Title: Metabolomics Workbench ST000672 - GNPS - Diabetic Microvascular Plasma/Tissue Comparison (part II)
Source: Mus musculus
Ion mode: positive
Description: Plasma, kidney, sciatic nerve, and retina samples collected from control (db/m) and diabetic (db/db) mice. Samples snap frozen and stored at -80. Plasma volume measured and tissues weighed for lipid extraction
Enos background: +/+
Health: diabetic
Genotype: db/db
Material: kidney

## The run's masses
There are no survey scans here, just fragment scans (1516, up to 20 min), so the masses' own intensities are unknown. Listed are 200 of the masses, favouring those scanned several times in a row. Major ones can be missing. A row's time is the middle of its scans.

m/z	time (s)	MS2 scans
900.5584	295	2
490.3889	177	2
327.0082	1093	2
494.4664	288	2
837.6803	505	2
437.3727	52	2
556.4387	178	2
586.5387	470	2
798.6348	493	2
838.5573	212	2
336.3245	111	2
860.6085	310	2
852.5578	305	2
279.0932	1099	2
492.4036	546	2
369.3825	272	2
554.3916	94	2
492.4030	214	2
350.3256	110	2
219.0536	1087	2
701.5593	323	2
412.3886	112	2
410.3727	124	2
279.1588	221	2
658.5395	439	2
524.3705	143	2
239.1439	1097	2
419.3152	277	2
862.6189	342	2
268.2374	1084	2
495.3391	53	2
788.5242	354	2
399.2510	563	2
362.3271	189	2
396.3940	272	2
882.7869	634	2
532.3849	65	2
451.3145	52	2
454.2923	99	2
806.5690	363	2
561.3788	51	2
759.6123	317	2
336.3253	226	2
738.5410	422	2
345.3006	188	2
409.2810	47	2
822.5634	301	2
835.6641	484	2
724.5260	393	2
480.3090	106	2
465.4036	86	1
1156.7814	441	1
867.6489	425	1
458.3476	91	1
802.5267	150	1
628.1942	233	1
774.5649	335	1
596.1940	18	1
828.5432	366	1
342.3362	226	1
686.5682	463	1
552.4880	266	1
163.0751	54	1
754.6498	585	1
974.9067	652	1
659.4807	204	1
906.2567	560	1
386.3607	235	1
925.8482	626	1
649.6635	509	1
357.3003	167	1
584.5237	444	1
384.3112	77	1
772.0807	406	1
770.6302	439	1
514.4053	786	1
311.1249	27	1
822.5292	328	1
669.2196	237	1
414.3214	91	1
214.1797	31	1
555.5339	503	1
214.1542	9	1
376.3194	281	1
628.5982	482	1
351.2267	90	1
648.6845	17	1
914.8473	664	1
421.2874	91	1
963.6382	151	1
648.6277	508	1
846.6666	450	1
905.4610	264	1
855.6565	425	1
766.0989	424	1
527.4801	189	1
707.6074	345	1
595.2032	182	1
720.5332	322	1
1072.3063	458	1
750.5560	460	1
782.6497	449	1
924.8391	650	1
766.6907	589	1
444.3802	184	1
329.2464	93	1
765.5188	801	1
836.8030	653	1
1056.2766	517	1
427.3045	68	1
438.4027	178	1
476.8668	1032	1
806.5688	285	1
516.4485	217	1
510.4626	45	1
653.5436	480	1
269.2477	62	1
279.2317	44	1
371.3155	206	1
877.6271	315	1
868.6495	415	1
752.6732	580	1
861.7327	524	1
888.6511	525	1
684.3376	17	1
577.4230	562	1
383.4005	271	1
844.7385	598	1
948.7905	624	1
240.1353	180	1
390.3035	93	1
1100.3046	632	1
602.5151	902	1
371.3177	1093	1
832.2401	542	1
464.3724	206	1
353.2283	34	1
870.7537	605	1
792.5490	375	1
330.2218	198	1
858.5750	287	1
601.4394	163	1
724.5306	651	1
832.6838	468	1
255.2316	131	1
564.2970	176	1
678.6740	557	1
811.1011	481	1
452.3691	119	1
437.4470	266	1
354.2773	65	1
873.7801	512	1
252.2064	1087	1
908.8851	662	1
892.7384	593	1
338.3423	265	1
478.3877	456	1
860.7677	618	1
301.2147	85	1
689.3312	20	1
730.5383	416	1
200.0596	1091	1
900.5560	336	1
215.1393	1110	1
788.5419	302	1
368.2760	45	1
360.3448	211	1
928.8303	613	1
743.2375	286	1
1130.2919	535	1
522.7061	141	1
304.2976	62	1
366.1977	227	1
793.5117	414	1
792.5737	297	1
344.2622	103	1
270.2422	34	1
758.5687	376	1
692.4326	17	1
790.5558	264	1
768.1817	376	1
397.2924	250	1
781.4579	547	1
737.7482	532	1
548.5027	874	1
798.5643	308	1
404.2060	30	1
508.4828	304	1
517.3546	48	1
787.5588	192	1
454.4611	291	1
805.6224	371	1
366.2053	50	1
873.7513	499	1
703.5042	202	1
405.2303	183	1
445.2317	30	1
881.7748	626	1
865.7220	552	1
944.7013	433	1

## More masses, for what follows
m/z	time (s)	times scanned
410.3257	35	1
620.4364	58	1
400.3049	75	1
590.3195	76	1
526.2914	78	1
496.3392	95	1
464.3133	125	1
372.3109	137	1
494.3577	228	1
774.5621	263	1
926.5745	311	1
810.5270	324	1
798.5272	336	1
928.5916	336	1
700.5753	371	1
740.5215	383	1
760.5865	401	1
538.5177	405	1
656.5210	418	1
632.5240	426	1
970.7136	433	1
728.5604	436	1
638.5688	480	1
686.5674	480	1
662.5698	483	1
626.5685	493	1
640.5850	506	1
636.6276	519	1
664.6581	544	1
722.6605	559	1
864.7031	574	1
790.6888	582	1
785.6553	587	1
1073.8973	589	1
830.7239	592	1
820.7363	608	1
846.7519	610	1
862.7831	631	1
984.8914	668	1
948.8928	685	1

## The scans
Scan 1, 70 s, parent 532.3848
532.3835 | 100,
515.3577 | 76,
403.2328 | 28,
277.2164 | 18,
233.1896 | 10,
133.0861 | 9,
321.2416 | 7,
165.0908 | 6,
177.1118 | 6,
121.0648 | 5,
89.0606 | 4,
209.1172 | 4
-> [M+NH4]+ of C28H50O8, probably CC(C)(C)CC(C)(C)c1ccc(OCCOCCOCCOCCOCCOCCOCCO)cc1.
Fragment ions: 532.3835 precursor | 515.3577 C28H51O8+ | 403.2328 C20H35O8+ | 277.2164 C18H29O2+ | 233.1896 C16H25O+ | 209.1172 C12H17O3+ | 165.0908 C10H13O2+ | 121.0648 C8H9O+
Possible structures for C28H50O8 [M+NH4]+ (probability): CC(C)(C)CC(C)(C)c1ccc(OCCOCCOCCOCCOCCOCCOCCO)cc1: 73% | CCCCCC(C)(C)c1ccc(OCCOCCOCCOCCOCCOCCOCCO)cc1: 3% | something else: 24%

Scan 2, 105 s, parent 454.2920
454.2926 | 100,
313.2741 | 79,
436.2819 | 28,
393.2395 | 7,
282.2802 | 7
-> Fragments are those of a lysophosphatidylethanolamine. Mass fits LPE 16:0, C21H44NO7P, as [M+H]+.
Fragment ions: 454.2926 precursor | 436.2819 C21H43NO6P+ | 393.2395 C19H38O6P+ | 313.2741 C19H37O3+ | 282.2802 C18H36NO+

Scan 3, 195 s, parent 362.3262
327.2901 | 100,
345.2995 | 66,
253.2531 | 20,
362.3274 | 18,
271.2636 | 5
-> Probably MG 17:0, C20H40O4, as [M+NH4]+.
Fragment ions: 362.3274 precursor | 345.2995 C20H41O4+ | 327.2901 C20H39O3+ | 271.2636 C17H35O2+ | 253.2531 C17H33O+

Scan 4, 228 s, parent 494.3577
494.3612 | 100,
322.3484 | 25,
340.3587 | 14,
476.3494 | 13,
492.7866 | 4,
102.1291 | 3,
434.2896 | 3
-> Probably LPE O-20:1, C25H52NO6P, as [M+H]+.
Fragment ions: 494.3612 precursor | 476.3494 C25H51NO5P+ | 340.3587 C22H46NO+ | 322.3484 C22H44N+

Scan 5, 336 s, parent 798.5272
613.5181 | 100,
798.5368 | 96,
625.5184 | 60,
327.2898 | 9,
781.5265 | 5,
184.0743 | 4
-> Level 3: PS 37:4 | C43H76NO10P | [M+H]+.
Fragment ions: 798.5368 precursor | 613.5181 C40H69O4+ | 327.2898 C20H39O3+

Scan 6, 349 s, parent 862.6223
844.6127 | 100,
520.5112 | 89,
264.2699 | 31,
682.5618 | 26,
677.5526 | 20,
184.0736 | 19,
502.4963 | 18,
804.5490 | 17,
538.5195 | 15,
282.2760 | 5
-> Tentatively the lipid Hex2Cer 34:1;O2 (C46H87NO13, [M+H]+).
Fragment ions: 844.6127 C46H86NO12+ | 804.5490 C42H78NO13+ | 682.5618 C40H76NO7+ | 538.5195 C34H68NO3+ | 520.5112 C34H66NO2+ | 264.2699 C18H34N+

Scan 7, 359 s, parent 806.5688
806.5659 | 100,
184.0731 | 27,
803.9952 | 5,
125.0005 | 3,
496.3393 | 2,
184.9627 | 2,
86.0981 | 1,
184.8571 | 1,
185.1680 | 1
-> phosphatidylcholine; PC 38:6; C46H80NO8P; [M+H]+.
Fragment ions: 806.5659 precursor | 496.3393 C24H51NO7P+ | 184.0731 C5H15NO4P+ | 125.0005 C2H6O4P+

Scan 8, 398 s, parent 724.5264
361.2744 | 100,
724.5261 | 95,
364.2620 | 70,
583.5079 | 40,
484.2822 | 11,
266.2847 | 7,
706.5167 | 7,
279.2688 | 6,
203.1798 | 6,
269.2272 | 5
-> Tentatively the lipid PE O-36:5 (C41H74NO7P, [M+H]+).
Fragment ions: 724.5261 precursor | 706.5167 C41H73NO6P+ | 583.5079 C39H67O3+ | 484.2822 C25H43NO6P+ | 364.2620 C18H39NO4P+ | 361.2744 C23H37O3+ | 279.2688 C19H35O+ | 269.2272 C20H29+ | 266.2847 C18H36N+ | 203.1798 C15H23+

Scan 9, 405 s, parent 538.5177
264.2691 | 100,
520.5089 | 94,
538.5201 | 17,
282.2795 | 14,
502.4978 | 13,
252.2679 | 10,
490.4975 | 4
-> Level 3: Cer 18:1;O2/16:0 | C34H67NO3 | [M+H]+.
Fragment ions: 538.5201 precursor | 520.5089 C34H66NO2+ | 502.4978 C34H64NO+ | 490.4975 C33H64NO+ | 282.2795 C18H36NO+ | 264.2691 C18H34N+ | 252.2679 C17H34N+

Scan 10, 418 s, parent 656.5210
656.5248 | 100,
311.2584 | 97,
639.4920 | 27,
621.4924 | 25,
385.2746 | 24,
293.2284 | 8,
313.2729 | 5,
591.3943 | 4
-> diacylglycerol; DG 16:1_22:6; C41H66O5; [M+NH4]+.
Fragment ions: 656.5248 precursor | 621.4924 C41H65O4+ | 385.2746 C25H37O3+ | 313.2729 C19H37O3+ | 311.2584 C19H35O3+ | 293.2284 C22H29+

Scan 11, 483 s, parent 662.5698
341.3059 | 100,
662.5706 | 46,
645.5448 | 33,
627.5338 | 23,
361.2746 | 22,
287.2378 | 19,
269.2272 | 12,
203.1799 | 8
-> Fragments are those of a diacylglycerol. Mass fits DG 18:0_20:4, C41H72O5, as [M+NH4]+.
Fragment ions: 662.5706 precursor | 645.5448 C41H73O5+ | 627.5338 C41H71O4+ | 361.2746 C23H37O3+ | 341.3059 C21H41O3+ | 287.2378 C20H31O+ | 269.2272 C20H29+ | 203.1799 C15H23+

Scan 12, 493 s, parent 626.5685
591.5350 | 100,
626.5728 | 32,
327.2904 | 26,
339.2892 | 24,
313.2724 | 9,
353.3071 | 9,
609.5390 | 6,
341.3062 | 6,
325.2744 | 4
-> Level 3: DG 35:1 | C38H72O5 | [M+NH4]+.
Fragment ions: 626.5728 precursor | 591.5350 C38H71O4+ | 353.3071 C22H41O3+ | 341.3062 C21H41O3+ | 339.2892 C21H39O3+ | 327.2904 C20H39O3+ | 325.2744 C20H37O3+

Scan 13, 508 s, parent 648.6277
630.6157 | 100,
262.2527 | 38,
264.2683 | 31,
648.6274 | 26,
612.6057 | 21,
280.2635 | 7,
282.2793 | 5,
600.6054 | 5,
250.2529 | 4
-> Lipid: Cer 42:2;O2 (C42H81NO3, [M+H]+).
Fragment ions: 648.6274 precursor | 612.6057 C42H78NO+ | 282.2793 C18H36NO+ | 280.2635 C18H34NO+ | 264.2683 C18H34N+ | 262.2527 C18H32N+ | 250.2529 C17H32N+

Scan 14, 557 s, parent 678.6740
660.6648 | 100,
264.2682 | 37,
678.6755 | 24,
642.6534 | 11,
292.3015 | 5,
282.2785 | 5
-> ceramide; Cer 18:1;O2/26:0; C44H87NO3; [M+H]+.
Fragment ions: 678.6755 precursor | 660.6648 C44H86NO2+ | 642.6534 C44H84NO+ | 292.3015 C20H38N+ | 282.2785 C18H36NO+ | 264.2682 C18H34N+

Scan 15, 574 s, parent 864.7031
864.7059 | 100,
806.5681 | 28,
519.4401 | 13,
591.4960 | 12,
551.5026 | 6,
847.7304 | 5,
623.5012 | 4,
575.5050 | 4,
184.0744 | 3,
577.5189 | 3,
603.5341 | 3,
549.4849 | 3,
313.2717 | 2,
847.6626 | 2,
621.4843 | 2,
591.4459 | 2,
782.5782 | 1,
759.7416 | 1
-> triacylglycerol; TG 52:8; C55H90O6; [M+NH4]+.
Fragment ions: 864.7059 precursor | 603.5341 C39H71O4+ | 591.4459 C39H59O4+ | 577.5189 C37H69O4+ | 575.5050 C37H67O4+ | 551.5026 C35H67O4+ | 519.4401 C33H59O4+

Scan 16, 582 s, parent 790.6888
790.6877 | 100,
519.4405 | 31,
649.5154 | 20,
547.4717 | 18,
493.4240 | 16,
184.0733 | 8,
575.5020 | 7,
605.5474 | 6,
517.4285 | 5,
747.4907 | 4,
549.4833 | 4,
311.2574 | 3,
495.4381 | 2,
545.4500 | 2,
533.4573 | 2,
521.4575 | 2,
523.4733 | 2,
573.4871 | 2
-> [M+NH4]+ of TG 46:3, C49H88O6 (rule-based lipid annotation).
Fragment ions: 790.6877 precursor | 575.5020 C37H67O4+ | 573.4871 C37H65O4+ | 547.4717 C35H63O4+ | 533.4573 C34H61O4+ | 523.4733 C33H63O4+ | 521.4575 C33H61O4+ | 519.4405 C33H59O4+ | 517.4285 C33H57O4+ | 493.4240 C31H57O4+ | 311.2574 C19H35O3+

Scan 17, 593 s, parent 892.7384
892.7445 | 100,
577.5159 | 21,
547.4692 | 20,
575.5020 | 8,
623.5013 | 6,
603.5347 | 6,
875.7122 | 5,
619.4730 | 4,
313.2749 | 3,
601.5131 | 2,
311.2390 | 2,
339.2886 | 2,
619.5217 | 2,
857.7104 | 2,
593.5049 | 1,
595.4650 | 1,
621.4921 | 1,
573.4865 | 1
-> Level 3: TG 54:8 | C57H94O6 | [M+NH4]+.
Fragment ions: 892.7445 precursor | 875.7122 C57H95O6+ | 623.5013 C41H67O4+ | 621.4921 C41H65O4+ | 619.4730 C41H63O4+ | 603.5347 C39H71O4+ | 575.5020 C37H67O4+ | 573.4865 C37H65O4+ | 339.2886 C21H39O3+ | 313.2749 C19H37O3+ | 311.2390 C22H31O+

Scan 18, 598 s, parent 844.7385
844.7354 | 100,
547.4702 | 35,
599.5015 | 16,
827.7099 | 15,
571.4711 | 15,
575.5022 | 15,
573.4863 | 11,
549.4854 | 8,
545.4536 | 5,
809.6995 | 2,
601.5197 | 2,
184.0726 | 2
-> [M+NH4]+ of TG 50:4, C53H94O6 (rule-based lipid annotation).
Fragment ions: 844.7354 precursor | 827.7099 C53H95O6+ | 809.6995 C53H93O5+ | 601.5197 C39H69O4+ | 599.5015 C39H67O4+ | 575.5022 C37H67O4+ | 573.4863 C37H65O4+ | 571.4711 C37H63O4+ | 547.4702 C35H63O4+

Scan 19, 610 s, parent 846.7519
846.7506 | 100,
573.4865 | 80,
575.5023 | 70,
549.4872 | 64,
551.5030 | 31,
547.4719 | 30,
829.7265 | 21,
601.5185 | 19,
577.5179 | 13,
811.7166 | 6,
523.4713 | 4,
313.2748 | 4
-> Lipid: TG 50:3 (C53H96O6, [M+NH4]+).
Fragment ions: 846.7506 precursor | 829.7265 C53H97O6+ | 811.7166 C53H95O5+ | 601.5185 C39H69O4+ | 577.5179 C37H69O4+ | 575.5023 C37H67O4+ | 573.4865 C37H65O4+ | 551.5030 C35H67O4+ | 549.4872 C35H65O4+ | 547.4719 C35H63O4+ | 523.4713 C33H63O4+ | 313.2748 C19H37O3+

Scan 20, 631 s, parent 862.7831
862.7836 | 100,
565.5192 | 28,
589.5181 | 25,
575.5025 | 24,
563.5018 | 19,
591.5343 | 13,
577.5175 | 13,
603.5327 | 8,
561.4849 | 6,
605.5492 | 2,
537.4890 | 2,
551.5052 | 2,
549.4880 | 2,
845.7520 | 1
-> Level 3: TG 51:2 | C54H100O6 | [M+NH4]+.
Fragment ions: 862.7836 precursor | 605.5492 C39H73O4+ | 603.5327 C39H71O4+ | 591.5343 C38H71O4+ | 589.5181 C38H69O4+ | 577.5175 C37H69O4+ | 575.5025 C37H67O4+ | 565.5192 C36H69O4+ | 563.5018 C36H67O4+ | 551.5052 C35H67O4+ | 549.4880 C35H65O4+ | 537.4890 C34H65O4+

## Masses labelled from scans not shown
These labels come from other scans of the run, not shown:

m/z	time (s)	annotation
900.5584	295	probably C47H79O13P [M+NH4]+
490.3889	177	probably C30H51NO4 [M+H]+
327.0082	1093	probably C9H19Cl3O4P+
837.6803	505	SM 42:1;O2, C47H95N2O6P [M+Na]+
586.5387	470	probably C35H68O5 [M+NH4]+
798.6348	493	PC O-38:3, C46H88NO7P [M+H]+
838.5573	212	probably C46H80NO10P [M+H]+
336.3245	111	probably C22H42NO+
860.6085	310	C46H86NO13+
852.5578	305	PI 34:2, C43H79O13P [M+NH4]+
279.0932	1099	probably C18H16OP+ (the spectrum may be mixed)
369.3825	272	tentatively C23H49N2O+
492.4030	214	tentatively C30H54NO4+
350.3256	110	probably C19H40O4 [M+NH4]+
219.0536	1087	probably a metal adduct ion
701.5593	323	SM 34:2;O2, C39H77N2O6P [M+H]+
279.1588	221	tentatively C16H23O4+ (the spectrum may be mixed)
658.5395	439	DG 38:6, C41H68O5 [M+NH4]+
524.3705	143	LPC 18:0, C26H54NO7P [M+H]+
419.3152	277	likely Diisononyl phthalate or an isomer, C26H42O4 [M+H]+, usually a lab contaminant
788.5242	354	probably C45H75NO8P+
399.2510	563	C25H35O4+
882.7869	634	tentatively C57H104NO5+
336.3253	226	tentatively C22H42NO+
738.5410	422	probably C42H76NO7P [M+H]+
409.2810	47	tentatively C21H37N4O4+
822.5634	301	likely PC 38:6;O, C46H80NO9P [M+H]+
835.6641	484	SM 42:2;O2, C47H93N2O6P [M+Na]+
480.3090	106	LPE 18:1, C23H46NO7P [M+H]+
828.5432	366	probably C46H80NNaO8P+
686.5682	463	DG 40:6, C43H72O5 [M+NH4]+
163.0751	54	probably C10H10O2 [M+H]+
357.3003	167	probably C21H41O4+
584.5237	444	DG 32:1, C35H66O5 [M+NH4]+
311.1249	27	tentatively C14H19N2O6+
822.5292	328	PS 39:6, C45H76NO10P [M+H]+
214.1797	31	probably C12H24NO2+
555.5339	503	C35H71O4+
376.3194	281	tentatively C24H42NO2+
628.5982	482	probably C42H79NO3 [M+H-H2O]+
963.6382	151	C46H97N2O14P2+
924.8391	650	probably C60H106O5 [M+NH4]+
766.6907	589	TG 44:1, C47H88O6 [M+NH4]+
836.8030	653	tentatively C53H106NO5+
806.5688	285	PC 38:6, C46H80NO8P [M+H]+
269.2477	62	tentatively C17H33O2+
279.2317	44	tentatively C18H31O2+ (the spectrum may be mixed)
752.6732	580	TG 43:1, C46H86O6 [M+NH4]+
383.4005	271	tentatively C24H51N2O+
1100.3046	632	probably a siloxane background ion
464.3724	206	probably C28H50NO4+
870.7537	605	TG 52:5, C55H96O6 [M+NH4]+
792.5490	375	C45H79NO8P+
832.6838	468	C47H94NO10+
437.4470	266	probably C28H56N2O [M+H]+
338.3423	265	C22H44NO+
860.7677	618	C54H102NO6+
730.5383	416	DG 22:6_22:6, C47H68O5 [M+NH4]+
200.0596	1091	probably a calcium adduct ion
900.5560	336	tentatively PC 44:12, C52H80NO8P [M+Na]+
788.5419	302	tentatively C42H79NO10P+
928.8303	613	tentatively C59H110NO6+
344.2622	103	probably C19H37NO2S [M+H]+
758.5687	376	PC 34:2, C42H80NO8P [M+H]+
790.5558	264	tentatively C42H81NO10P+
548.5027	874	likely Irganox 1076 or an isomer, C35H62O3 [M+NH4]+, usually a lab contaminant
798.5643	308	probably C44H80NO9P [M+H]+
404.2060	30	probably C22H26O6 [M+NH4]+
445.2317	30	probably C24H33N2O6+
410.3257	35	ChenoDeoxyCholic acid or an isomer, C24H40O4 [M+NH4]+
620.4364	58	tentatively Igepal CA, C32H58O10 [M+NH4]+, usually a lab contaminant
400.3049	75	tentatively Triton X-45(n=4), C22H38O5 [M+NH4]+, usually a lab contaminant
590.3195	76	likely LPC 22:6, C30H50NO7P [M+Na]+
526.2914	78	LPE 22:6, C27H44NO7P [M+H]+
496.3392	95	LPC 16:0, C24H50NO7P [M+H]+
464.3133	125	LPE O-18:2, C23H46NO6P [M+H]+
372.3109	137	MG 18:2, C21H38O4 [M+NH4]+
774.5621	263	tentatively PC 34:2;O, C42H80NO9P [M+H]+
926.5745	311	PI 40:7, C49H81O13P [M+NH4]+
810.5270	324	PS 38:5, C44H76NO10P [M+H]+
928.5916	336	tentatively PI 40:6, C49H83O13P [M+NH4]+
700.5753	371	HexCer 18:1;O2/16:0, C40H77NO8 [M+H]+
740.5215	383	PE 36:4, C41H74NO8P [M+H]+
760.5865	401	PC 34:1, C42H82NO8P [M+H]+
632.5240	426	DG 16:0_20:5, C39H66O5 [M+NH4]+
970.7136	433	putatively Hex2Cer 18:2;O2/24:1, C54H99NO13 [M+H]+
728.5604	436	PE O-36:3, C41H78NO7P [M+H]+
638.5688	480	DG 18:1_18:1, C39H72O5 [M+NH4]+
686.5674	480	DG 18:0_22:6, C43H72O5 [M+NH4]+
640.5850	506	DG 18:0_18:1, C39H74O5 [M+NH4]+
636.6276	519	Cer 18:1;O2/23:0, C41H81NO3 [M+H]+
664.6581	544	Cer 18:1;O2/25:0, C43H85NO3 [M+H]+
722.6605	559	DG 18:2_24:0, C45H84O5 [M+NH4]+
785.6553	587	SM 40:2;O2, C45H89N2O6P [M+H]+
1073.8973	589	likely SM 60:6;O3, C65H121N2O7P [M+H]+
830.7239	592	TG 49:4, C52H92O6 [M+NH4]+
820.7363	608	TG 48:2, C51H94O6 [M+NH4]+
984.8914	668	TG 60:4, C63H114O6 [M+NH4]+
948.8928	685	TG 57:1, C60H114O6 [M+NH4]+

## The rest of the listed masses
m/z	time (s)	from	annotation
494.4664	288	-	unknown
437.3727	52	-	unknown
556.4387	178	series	probably an ethoxylated polymer, in a series with steps of C2H4O
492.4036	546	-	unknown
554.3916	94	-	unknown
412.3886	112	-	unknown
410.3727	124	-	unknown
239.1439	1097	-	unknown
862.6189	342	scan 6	tentatively Hex2Cer 34:1;O2, C46H87NO13 [M+H]+
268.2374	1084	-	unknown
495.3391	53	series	probably an ethoxylated polymer, in a series with steps of C2H4O
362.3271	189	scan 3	likely MG 17:0, C20H40O4 [M+NH4]+
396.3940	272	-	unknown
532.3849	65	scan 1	likely CC(C)(C)CC(C)(C)c1ccc(OCCOCCOCCOCCOCCOCCOCCO)cc1, C28H50O8 [M+NH4]+, usually a lab contaminant
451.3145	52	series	probably an ethoxylated polymer, in a series with steps of C2H4O
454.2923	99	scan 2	LPE 16:0, C21H44NO7P [M+H]+
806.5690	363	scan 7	PC 38:6, C46H80NO8P [M+H]+
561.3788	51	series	probably an ethoxylated polymer, in a series with steps of C2H4O
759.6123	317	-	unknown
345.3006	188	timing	probably [M+H]+ of the molecule that gives 362.3271 (likely MG 17:0)
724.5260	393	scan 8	tentatively PE O-36:5, C41H74NO7P [M+H]+
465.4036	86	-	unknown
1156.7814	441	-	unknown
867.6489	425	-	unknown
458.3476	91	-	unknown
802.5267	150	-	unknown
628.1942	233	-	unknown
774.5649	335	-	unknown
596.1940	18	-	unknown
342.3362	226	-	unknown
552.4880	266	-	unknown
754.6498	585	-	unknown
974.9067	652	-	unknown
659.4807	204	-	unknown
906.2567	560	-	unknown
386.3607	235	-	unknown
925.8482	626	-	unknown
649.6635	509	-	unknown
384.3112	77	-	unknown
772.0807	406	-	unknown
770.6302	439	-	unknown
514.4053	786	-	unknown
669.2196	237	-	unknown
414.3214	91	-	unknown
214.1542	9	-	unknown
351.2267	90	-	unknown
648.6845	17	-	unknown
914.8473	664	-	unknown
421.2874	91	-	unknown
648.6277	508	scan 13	Cer 42:2;O2, C42H81NO3 [M+H]+
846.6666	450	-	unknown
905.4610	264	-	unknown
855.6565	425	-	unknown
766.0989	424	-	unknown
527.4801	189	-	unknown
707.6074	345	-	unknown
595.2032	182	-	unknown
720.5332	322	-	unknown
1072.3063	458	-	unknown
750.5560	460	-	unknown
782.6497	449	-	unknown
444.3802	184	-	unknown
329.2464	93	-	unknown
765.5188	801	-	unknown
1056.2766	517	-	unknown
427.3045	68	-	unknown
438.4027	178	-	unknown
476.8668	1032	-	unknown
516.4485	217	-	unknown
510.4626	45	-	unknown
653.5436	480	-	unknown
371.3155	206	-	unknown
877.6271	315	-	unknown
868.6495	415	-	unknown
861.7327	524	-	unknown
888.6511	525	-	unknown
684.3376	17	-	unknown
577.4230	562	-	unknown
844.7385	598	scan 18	TG 50:4, C53H94O6 [M+NH4]+
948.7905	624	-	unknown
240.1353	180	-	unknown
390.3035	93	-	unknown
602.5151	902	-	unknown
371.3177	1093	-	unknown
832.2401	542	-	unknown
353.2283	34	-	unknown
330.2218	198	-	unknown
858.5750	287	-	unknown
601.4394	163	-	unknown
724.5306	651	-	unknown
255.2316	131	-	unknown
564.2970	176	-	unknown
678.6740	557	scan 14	Cer 18:1;O2/26:0, C44H87NO3 [M+H]+
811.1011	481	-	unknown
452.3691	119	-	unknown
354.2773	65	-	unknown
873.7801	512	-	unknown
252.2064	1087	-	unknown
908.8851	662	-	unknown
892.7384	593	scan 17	TG 54:8, C57H94O6 [M+NH4]+
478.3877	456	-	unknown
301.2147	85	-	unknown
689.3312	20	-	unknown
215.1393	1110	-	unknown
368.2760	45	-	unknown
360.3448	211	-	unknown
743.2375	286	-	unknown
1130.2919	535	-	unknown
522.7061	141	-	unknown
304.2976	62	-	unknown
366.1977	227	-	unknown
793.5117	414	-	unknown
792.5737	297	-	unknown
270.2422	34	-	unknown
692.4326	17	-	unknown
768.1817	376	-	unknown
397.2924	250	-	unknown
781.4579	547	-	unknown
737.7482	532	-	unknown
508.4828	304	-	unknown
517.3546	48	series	probably an ethoxylated polymer, in a series with steps of C2H4O
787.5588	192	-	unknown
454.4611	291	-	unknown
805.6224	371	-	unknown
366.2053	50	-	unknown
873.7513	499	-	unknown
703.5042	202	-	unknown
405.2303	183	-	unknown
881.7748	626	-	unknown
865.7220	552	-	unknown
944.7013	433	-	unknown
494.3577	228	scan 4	likely LPE O-20:1, C25H52NO6P [M+H]+
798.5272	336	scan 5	PS 37:4, C43H76NO10P [M+H]+
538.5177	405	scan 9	Cer 18:1;O2/16:0, C34H67NO3 [M+H]+
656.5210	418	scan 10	DG 16:1_22:6, C41H66O5 [M+NH4]+
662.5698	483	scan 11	DG 18:0_20:4, C41H72O5 [M+NH4]+
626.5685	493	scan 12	DG 35:1, C38H72O5 [M+NH4]+
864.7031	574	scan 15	TG 52:8, C55H90O6 [M+NH4]+
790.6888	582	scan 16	TG 46:3, C49H88O6 [M+NH4]+
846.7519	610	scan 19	TG 50:3, C53H96O6 [M+NH4]+
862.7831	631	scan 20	TG 51:2, C54H100O6 [M+NH4]+

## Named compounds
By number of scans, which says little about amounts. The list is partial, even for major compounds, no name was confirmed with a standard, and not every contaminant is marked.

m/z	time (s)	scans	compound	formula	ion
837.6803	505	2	SM 42:1;O2	C47H95N2O6P	[M+Na]+
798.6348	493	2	PC O-38:3	C46H88NO7P	[M+H]+
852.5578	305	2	PI 34:2	C43H79O13P	[M+NH4]+
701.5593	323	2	SM 34:2;O2	C39H77N2O6P	[M+H]+
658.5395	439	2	DG 38:6	C41H68O5	[M+NH4]+
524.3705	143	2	LPC 18:0	C26H54NO7P	[M+H]+
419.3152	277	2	likely Diisononyl phthalate or an isomer, usually a lab contaminant	C26H42O4	[M+H]+
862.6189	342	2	tentatively Hex2Cer 34:1;O2	C46H87NO13	[M+H]+
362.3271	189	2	likely MG 17:0	C20H40O4	[M+NH4]+
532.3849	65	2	likely CC(C)(C)CC(C)(C)c1ccc(OCCOCCOCCOCCOCCOCCOCCO)cc1, usually a lab contaminant	C28H50O8	[M+NH4]+
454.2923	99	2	LPE 16:0	C21H44NO7P	[M+H]+
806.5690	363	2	PC 38:6	C46H80NO8P	[M+H]+
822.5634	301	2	likely PC 38:6;O	C46H80NO9P	[M+H]+
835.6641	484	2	SM 42:2;O2	C47H93N2O6P	[M+Na]+
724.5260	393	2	tentatively PE O-36:5	C41H74NO7P	[M+H]+
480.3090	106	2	LPE 18:1	C23H46NO7P	[M+H]+
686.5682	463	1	DG 40:6	C43H72O5	[M+NH4]+
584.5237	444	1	DG 32:1	C35H66O5	[M+NH4]+
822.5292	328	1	PS 39:6	C45H76NO10P	[M+H]+
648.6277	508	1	Cer 42:2;O2	C42H81NO3	[M+H]+
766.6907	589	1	TG 44:1	C47H88O6	[M+NH4]+
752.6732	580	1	TG 43:1	C46H86O6	[M+NH4]+
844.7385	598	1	TG 50:4	C53H94O6	[M+NH4]+
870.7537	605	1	TG 52:5	C55H96O6	[M+NH4]+
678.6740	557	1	Cer 18:1;O2/26:0	C44H87NO3	[M+H]+
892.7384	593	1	TG 54:8	C57H94O6	[M+NH4]+
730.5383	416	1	DG 22:6_22:6	C47H68O5	[M+NH4]+
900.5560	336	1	tentatively PC 44:12	C52H80NO8P	[M+Na]+
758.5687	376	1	PC 34:2	C42H80NO8P	[M+H]+
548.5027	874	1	likely Irganox 1076 or an isomer, usually a lab contaminant	C35H62O3	[M+NH4]+
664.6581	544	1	Cer 18:1;O2/25:0	C43H85NO3	[M+H]+
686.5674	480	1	DG 18:0_22:6	C43H72O5	[M+NH4]+
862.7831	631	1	TG 51:2	C54H100O6	[M+NH4]+
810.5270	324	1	PS 38:5	C44H76NO10P	[M+H]+
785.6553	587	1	SM 40:2;O2	C45H89N2O6P	[M+H]+
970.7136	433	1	putatively Hex2Cer 18:2;O2/24:1	C54H99NO13	[M+H]+
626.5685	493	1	DG 35:1	C38H72O5	[M+NH4]+
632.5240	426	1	DG 16:0_20:5	C39H66O5	[M+NH4]+
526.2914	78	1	LPE 22:6	C27H44NO7P	[M+H]+
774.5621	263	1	tentatively PC 34:2;O	C42H80NO9P	[M+H]+
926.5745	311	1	PI 40:7	C49H81O13P	[M+NH4]+
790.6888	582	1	TG 46:3	C49H88O6	[M+NH4]+
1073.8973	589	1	likely SM 60:6;O3	C65H121N2O7P	[M+H]+
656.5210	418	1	DG 16:1_22:6	C41H66O5	[M+NH4]+
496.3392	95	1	LPC 16:0	C24H50NO7P	[M+H]+
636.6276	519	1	Cer 18:1;O2/23:0	C41H81NO3	[M+H]+
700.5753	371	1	HexCer 18:1;O2/16:0	C40H77NO8	[M+H]+
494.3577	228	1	likely LPE O-20:1	C25H52NO6P	[M+H]+
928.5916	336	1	tentatively PI 40:6	C49H83O13P	[M+NH4]+
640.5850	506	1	DG 18:0_18:1	C39H74O5	[M+NH4]+
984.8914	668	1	TG 60:4	C63H114O6	[M+NH4]+
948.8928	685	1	TG 57:1	C60H114O6	[M+NH4]+
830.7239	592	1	TG 49:4	C52H92O6	[M+NH4]+
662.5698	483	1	DG 18:0_20:4	C41H72O5	[M+NH4]+
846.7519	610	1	TG 50:3	C53H96O6	[M+NH4]+
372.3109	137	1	MG 18:2	C21H38O4	[M+NH4]+
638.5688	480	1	DG 18:1_18:1	C39H72O5	[M+NH4]+
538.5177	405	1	Cer 18:1;O2/16:0	C34H67NO3	[M+H]+
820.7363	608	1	TG 48:2	C51H94O6	[M+NH4]+
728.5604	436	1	PE O-36:3	C41H78NO7P	[M+H]+
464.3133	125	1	LPE O-18:2	C23H46NO6P	[M+H]+
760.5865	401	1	PC 34:1	C42H82NO8P	[M+H]+
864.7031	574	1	TG 52:8	C55H90O6	[M+NH4]+
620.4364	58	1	tentatively Igepal CA, usually a lab contaminant	C32H58O10	[M+NH4]+
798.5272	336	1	PS 37:4	C43H76NO10P	[M+H]+
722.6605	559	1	DG 18:2_24:0	C45H84O5	[M+NH4]+
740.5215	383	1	PE 36:4	C41H74NO8P	[M+H]+
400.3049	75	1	tentatively Triton X-45(n=4), usually a lab contaminant	C22H38O5	[M+NH4]+
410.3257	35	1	ChenoDeoxyCholic acid or an isomer	C24H40O4	[M+NH4]+
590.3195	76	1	likely LPC 22:6	C30H50NO7P	[M+Na]+